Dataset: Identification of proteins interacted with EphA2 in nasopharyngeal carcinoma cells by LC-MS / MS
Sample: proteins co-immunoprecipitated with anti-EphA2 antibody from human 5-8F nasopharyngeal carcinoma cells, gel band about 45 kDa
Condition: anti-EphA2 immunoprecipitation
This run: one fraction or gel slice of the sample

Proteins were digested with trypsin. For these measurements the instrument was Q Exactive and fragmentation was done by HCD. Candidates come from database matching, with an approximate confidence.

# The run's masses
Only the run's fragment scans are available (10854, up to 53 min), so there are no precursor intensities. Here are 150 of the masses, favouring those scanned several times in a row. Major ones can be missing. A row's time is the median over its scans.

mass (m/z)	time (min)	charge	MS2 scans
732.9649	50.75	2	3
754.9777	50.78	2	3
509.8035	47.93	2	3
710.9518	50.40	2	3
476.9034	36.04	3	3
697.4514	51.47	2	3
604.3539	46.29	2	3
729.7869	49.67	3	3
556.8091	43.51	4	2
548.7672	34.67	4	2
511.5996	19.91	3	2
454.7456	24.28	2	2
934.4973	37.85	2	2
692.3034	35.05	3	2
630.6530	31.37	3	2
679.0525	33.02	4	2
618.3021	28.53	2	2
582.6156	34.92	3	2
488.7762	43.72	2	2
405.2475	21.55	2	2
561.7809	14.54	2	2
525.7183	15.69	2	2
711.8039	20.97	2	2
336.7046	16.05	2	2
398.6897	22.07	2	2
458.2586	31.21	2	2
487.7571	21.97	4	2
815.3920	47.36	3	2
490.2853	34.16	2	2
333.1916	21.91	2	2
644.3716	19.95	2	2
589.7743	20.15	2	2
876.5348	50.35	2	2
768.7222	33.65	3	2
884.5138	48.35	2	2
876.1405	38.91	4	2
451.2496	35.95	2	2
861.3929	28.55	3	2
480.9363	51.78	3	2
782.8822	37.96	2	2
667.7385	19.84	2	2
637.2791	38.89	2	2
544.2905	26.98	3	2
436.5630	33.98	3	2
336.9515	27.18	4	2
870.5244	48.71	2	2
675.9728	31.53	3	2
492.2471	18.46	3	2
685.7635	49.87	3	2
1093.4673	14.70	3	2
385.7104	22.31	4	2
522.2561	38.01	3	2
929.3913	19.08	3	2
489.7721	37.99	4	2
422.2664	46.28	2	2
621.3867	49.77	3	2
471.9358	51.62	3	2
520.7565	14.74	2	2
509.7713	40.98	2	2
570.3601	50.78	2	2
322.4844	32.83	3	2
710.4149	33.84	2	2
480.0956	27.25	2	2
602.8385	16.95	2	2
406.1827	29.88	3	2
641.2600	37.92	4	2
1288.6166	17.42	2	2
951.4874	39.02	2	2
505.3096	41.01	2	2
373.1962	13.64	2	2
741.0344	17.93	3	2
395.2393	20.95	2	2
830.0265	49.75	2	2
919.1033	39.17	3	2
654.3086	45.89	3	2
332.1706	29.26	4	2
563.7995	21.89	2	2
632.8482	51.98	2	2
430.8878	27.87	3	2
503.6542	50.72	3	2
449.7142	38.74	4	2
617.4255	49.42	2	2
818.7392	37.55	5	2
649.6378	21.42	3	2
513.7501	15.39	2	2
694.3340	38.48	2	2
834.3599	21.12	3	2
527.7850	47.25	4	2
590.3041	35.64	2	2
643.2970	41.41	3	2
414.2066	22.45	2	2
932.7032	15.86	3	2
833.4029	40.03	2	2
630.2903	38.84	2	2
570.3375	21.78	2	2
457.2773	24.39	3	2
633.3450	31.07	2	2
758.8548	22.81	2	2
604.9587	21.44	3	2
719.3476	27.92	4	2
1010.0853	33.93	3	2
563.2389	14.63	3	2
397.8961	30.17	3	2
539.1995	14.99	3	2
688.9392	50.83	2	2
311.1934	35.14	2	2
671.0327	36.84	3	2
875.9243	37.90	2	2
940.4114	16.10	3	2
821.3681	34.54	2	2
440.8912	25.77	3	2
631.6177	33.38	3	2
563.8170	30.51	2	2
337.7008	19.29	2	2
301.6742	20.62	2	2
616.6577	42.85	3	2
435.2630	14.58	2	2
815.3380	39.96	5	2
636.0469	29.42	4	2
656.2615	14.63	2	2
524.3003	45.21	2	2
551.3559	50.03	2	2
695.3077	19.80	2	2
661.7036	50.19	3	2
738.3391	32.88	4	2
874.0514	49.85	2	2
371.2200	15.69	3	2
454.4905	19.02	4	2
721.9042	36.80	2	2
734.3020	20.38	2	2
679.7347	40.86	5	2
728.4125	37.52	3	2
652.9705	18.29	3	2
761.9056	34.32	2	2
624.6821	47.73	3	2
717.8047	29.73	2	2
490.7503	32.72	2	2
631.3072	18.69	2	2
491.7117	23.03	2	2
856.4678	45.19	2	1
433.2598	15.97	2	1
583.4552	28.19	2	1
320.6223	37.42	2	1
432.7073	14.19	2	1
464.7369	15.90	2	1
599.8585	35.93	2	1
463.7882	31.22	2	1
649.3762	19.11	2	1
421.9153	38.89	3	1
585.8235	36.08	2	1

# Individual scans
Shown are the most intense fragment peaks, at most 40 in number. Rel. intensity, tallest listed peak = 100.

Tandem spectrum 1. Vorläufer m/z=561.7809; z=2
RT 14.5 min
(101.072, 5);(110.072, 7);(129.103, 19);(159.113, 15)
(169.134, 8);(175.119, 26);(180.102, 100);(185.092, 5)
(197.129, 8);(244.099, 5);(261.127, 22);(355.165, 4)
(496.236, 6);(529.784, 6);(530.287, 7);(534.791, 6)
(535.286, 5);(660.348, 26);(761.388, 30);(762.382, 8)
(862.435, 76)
Match: LM[+15.9949]TTGNNTVR (confidence 0.90)
From: Ubiquitin-conjugating enzyme E2 Z (UBE2Z, Q9H832)
Peak labels: 175.119 -> y1, 197.129 -> b2-CH4SO, 261.127 -> b2, 496.236 -> y9-H2O^2, 529.784 -> parent-CH4SO^2, 530.287 -> parent-CH4SO^2 iso1, 660.348 -> y6, 761.388 -> y7, 862.435 -> y8

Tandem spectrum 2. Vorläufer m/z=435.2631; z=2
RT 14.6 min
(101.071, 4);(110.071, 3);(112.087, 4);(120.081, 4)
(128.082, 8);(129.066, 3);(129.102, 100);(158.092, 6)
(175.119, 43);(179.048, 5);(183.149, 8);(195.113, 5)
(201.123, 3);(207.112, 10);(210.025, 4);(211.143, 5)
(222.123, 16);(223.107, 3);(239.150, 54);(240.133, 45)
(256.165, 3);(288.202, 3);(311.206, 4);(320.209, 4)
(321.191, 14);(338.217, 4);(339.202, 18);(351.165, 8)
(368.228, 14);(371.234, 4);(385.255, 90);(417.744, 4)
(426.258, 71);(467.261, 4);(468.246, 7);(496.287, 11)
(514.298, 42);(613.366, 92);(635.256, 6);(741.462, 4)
Match: QKVEPLR (confidence 0.99)
From: Apolipoprotein A-I (APOA1, P02647)
Peak labels: 101.071 -> a1, 112.087 -> imm R-NH3, 158.092 -> y1-NH3, 175.119 -> y1, 183.149 -> internal-PL-CO, 211.143 -> internal-PL, 239.150 -> b2-H2O, 240.133 -> b2-NH3, 288.202 -> y2, 338.217 -> b3-H2O, 339.202 -> b3-NH3, 368.228 -> y3-NH3, 371.234 -> y6^2, 385.255 -> y3, 426.258 -> parent-H2O^2, 467.261 -> b4-H2O, 468.246 -> b4-NH3, 496.287 -> y4-H2O, 514.298 -> y4, 613.366 -> y5, 741.462 -> y6

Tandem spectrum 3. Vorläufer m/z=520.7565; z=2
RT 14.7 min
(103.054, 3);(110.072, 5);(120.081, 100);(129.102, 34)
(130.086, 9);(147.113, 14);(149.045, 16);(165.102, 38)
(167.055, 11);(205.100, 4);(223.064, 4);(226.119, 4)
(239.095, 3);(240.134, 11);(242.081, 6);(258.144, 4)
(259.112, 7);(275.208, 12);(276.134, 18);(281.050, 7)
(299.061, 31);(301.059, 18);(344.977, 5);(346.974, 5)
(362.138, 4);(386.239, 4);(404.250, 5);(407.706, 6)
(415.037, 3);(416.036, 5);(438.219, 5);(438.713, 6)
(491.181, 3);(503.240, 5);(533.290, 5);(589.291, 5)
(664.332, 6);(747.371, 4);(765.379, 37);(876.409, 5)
Match: FQTMEEKK (confidence 0.99)
From: Large ribosomal subunit protein uL3 (RPL3, P39023)
Peak labels: 120.081 -> imm F, 129.102 -> y1-H2O, 130.086 -> y1-NH3, 147.113 -> y1, 258.144 -> y4-H2O^2, 275.208 -> y2, 276.134 -> b2, 362.138 -> internal-TME, 386.239 -> y3-H2O, 404.250 -> y3, 438.219 -> y7-H2O^2, 438.713 -> y7-NH3^2, 491.181 -> internal-TMEE, 533.290 -> y4, 664.332 -> y5, 747.371 -> y6-H2O, 765.379 -> y6

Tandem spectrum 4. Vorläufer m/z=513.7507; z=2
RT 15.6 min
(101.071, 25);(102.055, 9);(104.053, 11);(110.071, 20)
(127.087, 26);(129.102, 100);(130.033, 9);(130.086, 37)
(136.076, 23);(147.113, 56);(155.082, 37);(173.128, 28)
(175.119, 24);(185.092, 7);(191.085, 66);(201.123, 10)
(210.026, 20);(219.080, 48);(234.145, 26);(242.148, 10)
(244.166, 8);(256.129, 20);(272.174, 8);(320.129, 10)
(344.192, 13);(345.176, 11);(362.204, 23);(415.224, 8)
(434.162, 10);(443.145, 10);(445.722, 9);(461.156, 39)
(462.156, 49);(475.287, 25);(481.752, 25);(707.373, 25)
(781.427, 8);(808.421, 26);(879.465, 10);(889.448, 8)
Match: M[+15.9949]ATTMIQSK (confidence 0.99)
From: Inter-alpha-trypsin inhibitor heavy chain H2 (ITIH2, P19823)
Peak labels: 101.071 -> imm Q, 104.053 -> imm M, 129.102 -> y1-H2O, 130.086 -> y1-NH3, 147.113 -> y1, 155.082 -> b2-CH4SO, 191.085 -> a2, 219.080 -> b2, 234.145 -> y2, 242.148 -> internal-IQ, 256.129 -> b3-CH4SO, 320.129 -> b3, 344.192 -> y3-H2O, 345.176 -> y3-NH3, 362.204 -> y3, 475.287 -> y4, 481.752 -> parent-CH4SO^2, 707.373 -> y6, 808.421 -> y7, 879.465 -> y8

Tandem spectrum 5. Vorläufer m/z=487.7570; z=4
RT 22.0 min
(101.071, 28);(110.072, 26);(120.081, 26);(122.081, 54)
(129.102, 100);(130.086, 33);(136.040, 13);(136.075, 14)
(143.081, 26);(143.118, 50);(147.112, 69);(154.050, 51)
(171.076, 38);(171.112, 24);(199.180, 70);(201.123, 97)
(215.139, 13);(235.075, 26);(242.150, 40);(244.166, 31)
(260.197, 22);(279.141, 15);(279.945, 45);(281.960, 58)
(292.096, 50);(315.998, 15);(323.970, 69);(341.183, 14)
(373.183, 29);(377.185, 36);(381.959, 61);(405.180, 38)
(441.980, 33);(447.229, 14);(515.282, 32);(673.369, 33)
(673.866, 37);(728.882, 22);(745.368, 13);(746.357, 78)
Match: SM[+15.9949]GLPTSDEQKKQEILK (confidence 0.90)
From: Nuclear migration protein nudC (NUDC, Q9Y266)
Peak labels: 101.071 -> imm Q, 129.102 -> y1-H2O, 130.086 -> y1-NH3, 147.112 -> y1, 171.076 -> b2-CH4SO, 235.075 -> b2, 260.197 -> y2, 292.096 -> b3, 341.183 -> b4-CH4SO, 377.185 -> a4, 405.180 -> b4, 515.282 -> y13^3, 673.369 -> y11^2, 673.866 -> y11^2 iso1

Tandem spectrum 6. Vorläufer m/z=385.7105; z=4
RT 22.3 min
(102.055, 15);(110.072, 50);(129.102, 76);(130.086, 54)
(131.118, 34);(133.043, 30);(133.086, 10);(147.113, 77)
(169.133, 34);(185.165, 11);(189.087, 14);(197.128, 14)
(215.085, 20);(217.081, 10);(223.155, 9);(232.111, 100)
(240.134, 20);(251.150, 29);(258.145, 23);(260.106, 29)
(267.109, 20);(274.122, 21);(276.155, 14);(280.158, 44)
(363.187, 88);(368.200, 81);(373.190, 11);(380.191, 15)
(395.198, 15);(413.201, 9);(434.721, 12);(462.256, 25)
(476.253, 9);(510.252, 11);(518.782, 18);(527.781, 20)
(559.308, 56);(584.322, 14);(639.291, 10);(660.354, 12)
Match: LC[+57.0215]VLHEKTPVSEK (confidence 0.99)
From: Albumin (ALB, P02769, Bos taurus), a common contaminant
Peak labels: 102.055 -> imm E, 110.072 -> imm H, 129.102 -> y1-H2O, 130.086 -> y1-NH3, 133.043 -> imm C(cam), 147.113 -> y1, 169.133 -> internal-PV-CO, 189.087 -> internal-SE-CO, 197.128 -> internal-PV, 217.081 -> internal-SE, 223.155 -> internal-LH-CO, 232.111 -> internal-C[+57.0215]V-CO, 251.150 -> internal-LH, 258.145 -> y2-H2O, 260.106 -> internal-C[+57.0215]V, 267.109 -> internal-HE, 274.122 -> b2, 276.155 -> y2, 280.158 -> y5^2, 363.187 -> y3, 373.190 -> b3, 380.191 -> internal-LHE, 413.201 -> internal-PVSE, 462.256 -> y4, 476.253 -> y12^3, 510.252 -> internal-C[+57.0215]VLH, 527.781 -> y9^2, 559.308 -> y5, 584.322 -> y10^2, 660.354 -> y6

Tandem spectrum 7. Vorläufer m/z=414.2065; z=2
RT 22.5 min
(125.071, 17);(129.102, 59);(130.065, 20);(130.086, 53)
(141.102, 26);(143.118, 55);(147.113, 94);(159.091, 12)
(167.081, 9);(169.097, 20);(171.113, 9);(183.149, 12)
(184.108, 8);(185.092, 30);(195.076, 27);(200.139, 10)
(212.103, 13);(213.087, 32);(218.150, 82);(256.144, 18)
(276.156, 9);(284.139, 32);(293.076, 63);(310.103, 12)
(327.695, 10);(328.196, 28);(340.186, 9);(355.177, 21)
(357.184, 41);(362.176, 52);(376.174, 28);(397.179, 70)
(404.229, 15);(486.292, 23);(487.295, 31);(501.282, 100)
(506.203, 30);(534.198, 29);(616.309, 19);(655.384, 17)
Match: NPDPWAK (confidence 0.99)
From: Serotransferrin (TF, P02787)
Peak labels: 129.102 -> y1-H2O, 130.086 -> y1-NH3, 147.113 -> y1, 159.091 -> imm W, 184.108 -> a2, 195.076 -> b2-NH3, 200.139 -> y2-H2O, 212.103 -> b2, 218.150 -> y2, 310.103 -> b3-NH3, 355.177 -> internal-PWA, 357.184 -> y6^2, 404.229 -> y3, 501.282 -> y4, 616.309 -> y5

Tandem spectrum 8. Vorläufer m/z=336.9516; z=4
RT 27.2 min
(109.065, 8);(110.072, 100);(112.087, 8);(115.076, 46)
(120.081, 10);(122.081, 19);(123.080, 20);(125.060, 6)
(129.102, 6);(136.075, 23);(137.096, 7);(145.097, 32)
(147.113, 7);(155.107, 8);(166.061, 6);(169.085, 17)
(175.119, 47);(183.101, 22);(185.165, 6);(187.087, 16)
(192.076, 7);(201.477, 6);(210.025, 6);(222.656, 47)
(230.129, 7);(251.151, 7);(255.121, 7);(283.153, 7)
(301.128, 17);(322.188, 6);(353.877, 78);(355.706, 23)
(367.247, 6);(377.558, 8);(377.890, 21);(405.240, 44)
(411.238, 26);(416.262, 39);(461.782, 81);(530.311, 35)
Match: ITAHLVHELRR (confidence 0.99)
From: 3-ketoacyl-CoA thiolase, mitochondrial (ACAA2, P42765)
Peak labels: 110.072 -> imm H, 112.087 -> imm R-NH3, 175.119 -> y1, 222.656 -> y3^2, 251.151 -> internal-HL, 322.188 -> internal-AHL, 353.877 -> y8^3, 355.706 -> y5^2, 377.558 -> y9^3, 405.240 -> y6^2, 411.238 -> y10^3, 461.782 -> y7^2, 530.311 -> y8^2

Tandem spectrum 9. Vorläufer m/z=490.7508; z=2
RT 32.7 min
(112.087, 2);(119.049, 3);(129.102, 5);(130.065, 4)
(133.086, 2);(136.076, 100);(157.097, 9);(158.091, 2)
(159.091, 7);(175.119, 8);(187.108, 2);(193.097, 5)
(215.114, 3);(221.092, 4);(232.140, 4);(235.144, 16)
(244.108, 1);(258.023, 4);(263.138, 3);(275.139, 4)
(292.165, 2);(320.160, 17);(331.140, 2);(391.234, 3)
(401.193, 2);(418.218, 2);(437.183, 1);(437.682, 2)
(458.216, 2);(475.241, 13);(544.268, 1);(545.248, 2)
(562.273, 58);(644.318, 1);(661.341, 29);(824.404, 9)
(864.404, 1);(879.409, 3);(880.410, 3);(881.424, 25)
Match: VGYVSGWGR (confidence 0.99)
From: Haptoglobin (HP, P00738)
Peak labels: 112.087 -> imm R-NH3, 129.102 -> a2, 136.076 -> imm Y, 157.097 -> b2, 158.091 -> y1-NH3, 159.091 -> imm W, 175.119 -> y1, 187.108 -> internal-VS, 193.097 -> internal-GY-CO, 215.114 -> y2-NH3, 221.092 -> internal-GY, 232.140 -> y2, 235.144 -> internal-YV-CO, 244.108 -> internal-GW, 263.138 -> internal-YV, 292.165 -> a3, 320.160 -> b3, 331.140 -> internal-SGW, 401.193 -> y3-NH3, 418.218 -> y3, 458.216 -> y4-NH3, 475.241 -> y4, 544.268 -> y5-H2O, 545.248 -> y5-NH3, 562.273 -> y5, 644.318 -> y6-NH3, 661.341 -> y6, 824.404 -> y7, 864.404 -> y8-NH3, 881.424 -> y8

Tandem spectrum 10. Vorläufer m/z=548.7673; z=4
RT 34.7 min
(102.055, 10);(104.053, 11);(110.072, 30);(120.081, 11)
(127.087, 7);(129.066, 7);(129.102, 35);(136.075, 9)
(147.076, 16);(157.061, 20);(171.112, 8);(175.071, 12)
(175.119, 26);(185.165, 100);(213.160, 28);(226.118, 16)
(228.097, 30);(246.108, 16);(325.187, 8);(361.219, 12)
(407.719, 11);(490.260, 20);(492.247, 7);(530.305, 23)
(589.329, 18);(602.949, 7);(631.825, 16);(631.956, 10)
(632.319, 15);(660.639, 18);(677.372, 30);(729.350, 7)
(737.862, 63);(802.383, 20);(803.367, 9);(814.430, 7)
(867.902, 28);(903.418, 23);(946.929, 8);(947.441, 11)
Match: IVSSAMEPDREYHFGQAVR (confidence 0.99)
From: Complement factor H (CFH, P08603)
Peak labels: 102.055 -> imm E, 104.053 -> imm M, 110.072 -> imm H, 120.081 -> imm F, 136.075 -> imm Y, 147.076 -> internal-SS-CO, 157.061 -> internal-SS-H2O, 171.112 -> internal-AV, 175.071 -> internal-SS, 175.119 -> y1, 185.165 -> a2, 213.160 -> b2, 228.097 -> internal-SSA-H2O, 246.108 -> internal-SSA, 407.719 -> y7^2, 492.247 -> y12^3, 530.305 -> y5, 631.825 -> y10^2, 660.639 -> y17^3, 677.372 -> y6, 729.350 -> y12-NH3^2, 737.862 -> y12^2, 802.383 -> y13^2, 814.430 -> y7, 867.902 -> y14^2, 903.418 -> y15^2, 946.929 -> y16^2

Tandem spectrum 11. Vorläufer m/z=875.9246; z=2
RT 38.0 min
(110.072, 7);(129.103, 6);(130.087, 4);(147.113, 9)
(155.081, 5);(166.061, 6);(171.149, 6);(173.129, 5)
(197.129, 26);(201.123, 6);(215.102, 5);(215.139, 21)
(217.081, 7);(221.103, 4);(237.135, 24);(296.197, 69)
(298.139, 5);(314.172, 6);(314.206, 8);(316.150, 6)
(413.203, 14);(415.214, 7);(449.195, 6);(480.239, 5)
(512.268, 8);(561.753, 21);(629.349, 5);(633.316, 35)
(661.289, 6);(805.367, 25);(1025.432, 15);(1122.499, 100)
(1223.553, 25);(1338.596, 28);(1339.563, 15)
Match: LTVVDTPGYGDAINC[+57.0215]R (confidence 0.99)
From: Septin-2 (SEPTIN2, Q15019)
Peak labels: 155.081 -> internal-PG, 173.129 -> internal-TV-CO, 197.129 -> b2-H2O, 201.123 -> internal-TV, 215.102 -> internal-VD, 215.139 -> b2, 217.081 -> internal-DT, 296.197 -> b3-H2O, 298.139 -> internal-VDT-H2O, 314.172 -> internal-VVD, 314.206 -> b3, 316.150 -> internal-VDT, 413.203 -> internal-VDTP, 449.195 -> y3, 561.753 -> y10^2, 629.349 -> b6, 633.316 -> y5, 661.289 -> y12-NH3^2, 805.367 -> y7, 1025.432 -> y9, 1122.499 -> y10, 1223.553 -> y11, 1338.596 -> y12

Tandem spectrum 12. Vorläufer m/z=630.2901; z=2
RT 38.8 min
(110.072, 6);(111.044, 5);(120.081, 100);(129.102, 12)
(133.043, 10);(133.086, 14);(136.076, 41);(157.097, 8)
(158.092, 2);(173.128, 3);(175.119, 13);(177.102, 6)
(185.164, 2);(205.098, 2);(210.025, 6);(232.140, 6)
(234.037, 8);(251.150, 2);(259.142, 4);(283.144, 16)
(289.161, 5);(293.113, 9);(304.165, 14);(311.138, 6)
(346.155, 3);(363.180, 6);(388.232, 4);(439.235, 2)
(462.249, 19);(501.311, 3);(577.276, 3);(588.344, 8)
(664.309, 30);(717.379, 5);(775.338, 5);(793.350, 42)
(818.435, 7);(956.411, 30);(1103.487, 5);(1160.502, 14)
Match: VGFYESDVMGR (confidence 0.99)
From: Alpha-2-macroglobulin (A2M, P01023)
Peak labels: 120.081 -> imm F, 129.102 -> a2, 136.076 -> imm Y, 157.097 -> b2, 158.092 -> y1-NH3, 175.119 -> y1, 177.102 -> internal-GF-CO, 205.098 -> internal-GF, 232.140 -> y2, 283.144 -> internal-FY-CO, 293.113 -> internal-YE, 304.165 -> b3, 311.138 -> internal-FY, 346.155 -> y3-NH3, 363.180 -> y3, 462.249 -> y4, 577.276 -> y5, 664.309 -> y6, 775.338 -> y7-H2O, 793.350 -> y7, 956.411 -> y8, 1103.487 -> y9, 1160.502 -> y10

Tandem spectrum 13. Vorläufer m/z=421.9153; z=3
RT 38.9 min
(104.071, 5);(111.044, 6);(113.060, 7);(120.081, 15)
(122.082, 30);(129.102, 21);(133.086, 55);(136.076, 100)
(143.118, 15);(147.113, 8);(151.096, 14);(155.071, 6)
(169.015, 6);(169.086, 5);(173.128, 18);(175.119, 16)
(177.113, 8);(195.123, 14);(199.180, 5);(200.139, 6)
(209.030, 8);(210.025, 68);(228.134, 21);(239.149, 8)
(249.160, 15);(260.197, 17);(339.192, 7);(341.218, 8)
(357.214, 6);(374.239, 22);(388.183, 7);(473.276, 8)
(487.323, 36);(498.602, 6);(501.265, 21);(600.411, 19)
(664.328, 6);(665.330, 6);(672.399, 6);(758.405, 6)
Match: KSDGIYIINLK (confidence 0.99)
From: Small ribosomal subunit protein uS2 (RPSA, P08865) (or a close relative)
Peak labels: 129.102 -> y1-H2O, 136.076 -> imm Y, 147.113 -> y1, 260.197 -> y2, 341.218 -> internal-IIN, 357.214 -> y3-NH3, 374.239 -> y3, 388.183 -> b4, 487.323 -> y4, 501.265 -> b5, 600.411 -> y5, 664.328 -> b6

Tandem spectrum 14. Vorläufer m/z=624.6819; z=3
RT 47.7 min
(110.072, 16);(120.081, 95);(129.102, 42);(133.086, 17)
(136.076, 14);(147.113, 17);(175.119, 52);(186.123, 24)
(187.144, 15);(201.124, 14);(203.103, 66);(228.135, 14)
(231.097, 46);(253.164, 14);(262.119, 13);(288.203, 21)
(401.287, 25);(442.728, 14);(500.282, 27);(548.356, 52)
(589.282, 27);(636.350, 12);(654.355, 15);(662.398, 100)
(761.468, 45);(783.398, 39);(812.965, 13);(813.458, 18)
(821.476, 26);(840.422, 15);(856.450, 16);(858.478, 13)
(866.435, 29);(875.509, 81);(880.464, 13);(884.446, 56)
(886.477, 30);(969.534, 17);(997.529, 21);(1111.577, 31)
Match: TELRPGETLNVNFLLR (confidence 0.99)
From: Complement C3 (C3, P01024)
Peak labels: 120.081 -> imm F, 175.119 -> y1, 203.103 -> a2, 228.135 -> internal-LN, 231.097 -> b2, 262.119 -> internal-NF, 288.203 -> y2, 401.287 -> y3, 442.728 -> b8^2, 500.282 -> b4, 548.356 -> y4, 636.350 -> b6-H2O, 654.355 -> b6, 662.398 -> y5, 761.468 -> y6, 783.398 -> b7, 812.965 -> y14-NH3^2, 821.476 -> y14^2, 856.450 -> a8, 858.478 -> y7-NH3, 866.435 -> b8-H2O, 875.509 -> y7, 884.446 -> b8, 969.534 -> a9, 997.529 -> b9, 1111.577 -> b10

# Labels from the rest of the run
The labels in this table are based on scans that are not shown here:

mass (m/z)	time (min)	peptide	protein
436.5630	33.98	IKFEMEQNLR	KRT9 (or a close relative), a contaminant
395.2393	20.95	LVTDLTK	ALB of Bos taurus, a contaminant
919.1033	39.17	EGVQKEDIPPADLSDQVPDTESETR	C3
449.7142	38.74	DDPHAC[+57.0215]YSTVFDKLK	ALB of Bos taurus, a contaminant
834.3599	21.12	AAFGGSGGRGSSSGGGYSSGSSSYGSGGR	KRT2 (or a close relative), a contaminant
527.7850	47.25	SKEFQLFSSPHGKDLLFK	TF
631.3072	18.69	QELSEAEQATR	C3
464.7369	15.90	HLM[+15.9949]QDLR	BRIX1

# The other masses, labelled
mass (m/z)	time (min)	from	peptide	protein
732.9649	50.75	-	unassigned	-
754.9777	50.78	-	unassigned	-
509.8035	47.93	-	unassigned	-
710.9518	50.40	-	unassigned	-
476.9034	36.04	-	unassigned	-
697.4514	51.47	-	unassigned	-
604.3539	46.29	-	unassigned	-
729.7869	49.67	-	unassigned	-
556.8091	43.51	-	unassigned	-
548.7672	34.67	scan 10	IVSSAMEPDREYHFGQAVR	CFH
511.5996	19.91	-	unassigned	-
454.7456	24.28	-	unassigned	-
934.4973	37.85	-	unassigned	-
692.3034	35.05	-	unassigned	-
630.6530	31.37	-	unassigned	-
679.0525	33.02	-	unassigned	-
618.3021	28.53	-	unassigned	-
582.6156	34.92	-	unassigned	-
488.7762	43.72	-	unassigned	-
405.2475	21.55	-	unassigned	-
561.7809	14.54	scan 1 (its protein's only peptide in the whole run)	LM[+15.9949]TTGNNTVR	UBE2Z (rests on one peptide)
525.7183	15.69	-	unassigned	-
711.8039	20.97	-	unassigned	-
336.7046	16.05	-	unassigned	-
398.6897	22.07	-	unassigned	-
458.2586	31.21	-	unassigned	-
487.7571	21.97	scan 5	SM[+15.9949]GLPTSDEQKKQEILK	NUDC
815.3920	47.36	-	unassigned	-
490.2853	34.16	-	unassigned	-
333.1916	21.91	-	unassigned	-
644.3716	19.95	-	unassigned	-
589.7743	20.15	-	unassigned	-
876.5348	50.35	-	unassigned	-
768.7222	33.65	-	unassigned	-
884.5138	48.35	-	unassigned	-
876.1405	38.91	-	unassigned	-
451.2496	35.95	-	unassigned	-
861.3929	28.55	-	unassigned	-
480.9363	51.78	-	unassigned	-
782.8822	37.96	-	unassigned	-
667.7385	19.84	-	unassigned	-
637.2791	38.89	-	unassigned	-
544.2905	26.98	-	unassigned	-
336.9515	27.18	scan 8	ITAHLVHELRR	ACAA2
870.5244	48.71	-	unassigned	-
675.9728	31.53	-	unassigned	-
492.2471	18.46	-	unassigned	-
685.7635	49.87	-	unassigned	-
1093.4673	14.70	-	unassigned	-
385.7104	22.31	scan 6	LC[+57.0215]VLHEKTPVSEK	ALB of Bos taurus, a contaminant
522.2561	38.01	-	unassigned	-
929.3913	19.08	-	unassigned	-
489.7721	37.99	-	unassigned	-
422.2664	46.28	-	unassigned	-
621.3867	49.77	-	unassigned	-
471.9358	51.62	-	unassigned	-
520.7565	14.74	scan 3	FQTMEEKK	RPL3
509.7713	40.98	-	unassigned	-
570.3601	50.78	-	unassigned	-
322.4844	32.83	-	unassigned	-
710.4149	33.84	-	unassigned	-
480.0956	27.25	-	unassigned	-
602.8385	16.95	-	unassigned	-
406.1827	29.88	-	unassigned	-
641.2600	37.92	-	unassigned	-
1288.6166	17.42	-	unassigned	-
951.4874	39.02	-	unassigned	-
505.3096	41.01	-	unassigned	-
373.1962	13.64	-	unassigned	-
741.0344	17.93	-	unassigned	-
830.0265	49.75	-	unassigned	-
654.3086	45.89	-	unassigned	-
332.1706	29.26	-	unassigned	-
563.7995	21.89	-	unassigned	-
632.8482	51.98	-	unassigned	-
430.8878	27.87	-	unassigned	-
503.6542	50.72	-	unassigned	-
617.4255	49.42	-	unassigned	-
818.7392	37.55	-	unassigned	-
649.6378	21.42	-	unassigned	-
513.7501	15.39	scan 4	M[+15.9949]ATTMIQSK	ITIH2
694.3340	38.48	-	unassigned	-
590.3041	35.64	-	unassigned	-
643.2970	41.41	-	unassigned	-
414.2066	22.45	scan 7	NPDPWAK	TF
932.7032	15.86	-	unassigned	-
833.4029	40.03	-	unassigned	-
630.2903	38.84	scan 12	VGFYESDVMGR	A2M
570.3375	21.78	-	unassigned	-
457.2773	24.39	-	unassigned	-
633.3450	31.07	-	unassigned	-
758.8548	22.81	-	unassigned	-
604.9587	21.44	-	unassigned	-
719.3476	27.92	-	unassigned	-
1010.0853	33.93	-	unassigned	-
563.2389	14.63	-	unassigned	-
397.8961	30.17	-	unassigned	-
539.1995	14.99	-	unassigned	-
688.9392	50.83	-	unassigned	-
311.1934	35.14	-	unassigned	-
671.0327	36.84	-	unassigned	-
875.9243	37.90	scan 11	LTVVDTPGYGDAINC[+57.0215]R	SEPTIN2
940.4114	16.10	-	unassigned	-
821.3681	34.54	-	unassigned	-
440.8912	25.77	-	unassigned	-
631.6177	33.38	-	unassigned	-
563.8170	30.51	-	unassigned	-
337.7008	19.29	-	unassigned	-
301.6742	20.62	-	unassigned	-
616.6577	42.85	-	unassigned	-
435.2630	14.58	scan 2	QKVEPLR	APOA1
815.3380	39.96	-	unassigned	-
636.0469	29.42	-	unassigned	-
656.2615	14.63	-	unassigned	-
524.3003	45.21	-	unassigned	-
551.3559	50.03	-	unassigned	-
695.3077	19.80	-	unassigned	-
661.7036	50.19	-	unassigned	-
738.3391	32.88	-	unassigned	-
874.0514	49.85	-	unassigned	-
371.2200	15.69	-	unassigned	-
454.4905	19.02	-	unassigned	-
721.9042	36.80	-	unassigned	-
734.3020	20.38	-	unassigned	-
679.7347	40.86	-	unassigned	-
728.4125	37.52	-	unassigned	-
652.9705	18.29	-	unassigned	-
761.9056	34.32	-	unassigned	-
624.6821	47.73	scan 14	TELRPGETLNVNFLLR	C3
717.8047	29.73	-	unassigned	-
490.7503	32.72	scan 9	VGYVSGWGR	HP
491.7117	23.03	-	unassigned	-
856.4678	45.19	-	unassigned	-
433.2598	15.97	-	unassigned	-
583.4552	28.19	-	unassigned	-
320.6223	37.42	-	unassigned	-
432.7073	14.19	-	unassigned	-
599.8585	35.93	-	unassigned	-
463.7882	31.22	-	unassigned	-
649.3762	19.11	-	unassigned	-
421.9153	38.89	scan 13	KSDGIYIINLK	RPSA (or a close relative)
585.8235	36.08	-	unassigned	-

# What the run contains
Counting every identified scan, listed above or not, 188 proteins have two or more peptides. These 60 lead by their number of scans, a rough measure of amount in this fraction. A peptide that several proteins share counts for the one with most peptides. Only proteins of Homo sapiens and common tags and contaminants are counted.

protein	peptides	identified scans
Albumin (ALB, P02769, Bos taurus), a common contaminant	70	130
Actin, cytoplasmic 2 (ACTG1, P63261)	37	101
Complement C3 (C3, P01024)	66	96
Apolipoprotein B-100 (APOB, P04114)	66	76
Alpha-2-macroglobulin (A2M, P01023)	43	62
Albumin (ALB, P02768)	32	55
Apolipoprotein A-I (APOA1, P02647)	27	44
Keratin, type II cytoskeletal 1 (KRT1, P04264), a common contaminant	33	41
Keratin, type I cytoskeletal 10 (KRT10, P13645), a common contaminant	26	39
Complement C4-A (C4A, P0C0L4) (or a close relative)	30	36
Phosphoglycerate kinase 1 (PGK1, P00558)	21	34
Serotransferrin (TF, P02787)	23	33
Alpha-1-antitrypsin (SERPINA1, P01009)	23	32
Haptoglobin (HP, P00738)	20	29
Keratin, type II cytoskeletal 2 epidermal (KRT2, P35908), a common contaminant	25	28
Fructose-bisphosphate aldolase A (ALDOA, P04075)	21	28
Keratin, type I cytoskeletal 9 (KRT9, P35527), a common contaminant	17	24
Immunoglobulin heavy constant mu (IGHM, P01871)	17	23
Immunoglobulin gamma-1 heavy chain (P0DOX5) (or a close relative)	15	22
26S proteasome regulatory subunit 10B (PSMC6, P62333)	16	19
Apolipoprotein A-IV (APOA4, P06727)	15	19
Large ribosomal subunit protein uL3 (RPL3, P39023)	14	19
Inter-alpha-trypsin inhibitor heavy chain H2 (ITIH2, P19823)	15	18
Complement factor H (CFH, P08603)	13	18
Fibronectin (FN1, P02751)	17	17
Heterogeneous nuclear ribonucleoprotein D0 (HNRNPD, Q14103)	12	17
Ephrin type-A receptor 2 (EPHA2, P29317)	13	16
Small ribosomal subunit protein uS2 (RPSA, P08865)	13	16
Protein arginine N-methyltransferase 1 (PRMT1, Q99873)	11	15
Apolipoprotein E (APOE, P02649)	12	13
Adenosylhomocysteinase (AHCY, P23526)	11	13
Hornerin (HRNR, Q86YZ3), a common contaminant	11	13
Inter-alpha-trypsin inhibitor heavy chain H1 (ITIH1, P19827)	9	13
Aspartate aminotransferase, mitochondrial (GOT2, P00505)	8	13
Transcriptional activator protein Pur-alpha (PURA, Q00577)	11	12
Bifunctional phosphoribosylaminoimidazole carboxylase/phosphoribosylaminoimidazole succinocarboxamide synthetase (PAICS, P22234)	10	12
Ceruloplasmin (CP, P00450)	10	12
Complement C5 (C5, P01031)	11	11
eIF5-mimic protein 2 (BZW1, Q7L1Q6)	10	11
Keratin, type II cytoskeletal 5 (KRT5, P13647), a common contaminant	10	11
Alpha-2-HS-glycoprotein (AHSG, P12763, Bos taurus), a common contaminant	9	11
C4b-binding protein alpha chain (C4BPA, P04003)	7	11
Septin-2 (SEPTIN2, Q15019)	10	10
RNA-binding motif protein, X chromosome (RBMX, P38159)	10	10
Mitotic checkpoint protein BUB3 (BUB3, O43684)	9	10
26S proteasome non-ATPase regulatory subunit 13 (PSMD13, Q9UNM6)	8	10
Immunoglobulin heavy constant gamma 2 (IGHG2, P01859)	7	10
Alpha-1-antichymotrypsin (SERPINA3, P01011)	9	9
Isocitrate dehydrogenase [NADP], mitochondrial (IDH2, P48735)	8	9
Clusterin (CLU, P10909)	8	9
Poly(rC)-binding protein 1 (PCBP1, Q15365)	7	9
Eukaryotic translation initiation factor 3 subunit G (EIF3G, O75821)	7	9
Histone H1.4 (H1-4, P10412) (or a close relative)	6	9
Beta-lactoglobulin (LGB, P02754, Bos taurus), a common contaminant	6	9
Actin-related protein 2 (ACTR2, P61160)	8	8
COP9 signalosome complex subunit 4 (COPS4, Q9BT78)	8	8
Inter-alpha-trypsin inhibitor heavy chain H4 (ITIH4, Q14624)	7	8
Vitronectin (VTN, P04004)	7	8
Complement factor B (CFB, P00751)	7	8
Hemopexin (HPX, P02790)	7	8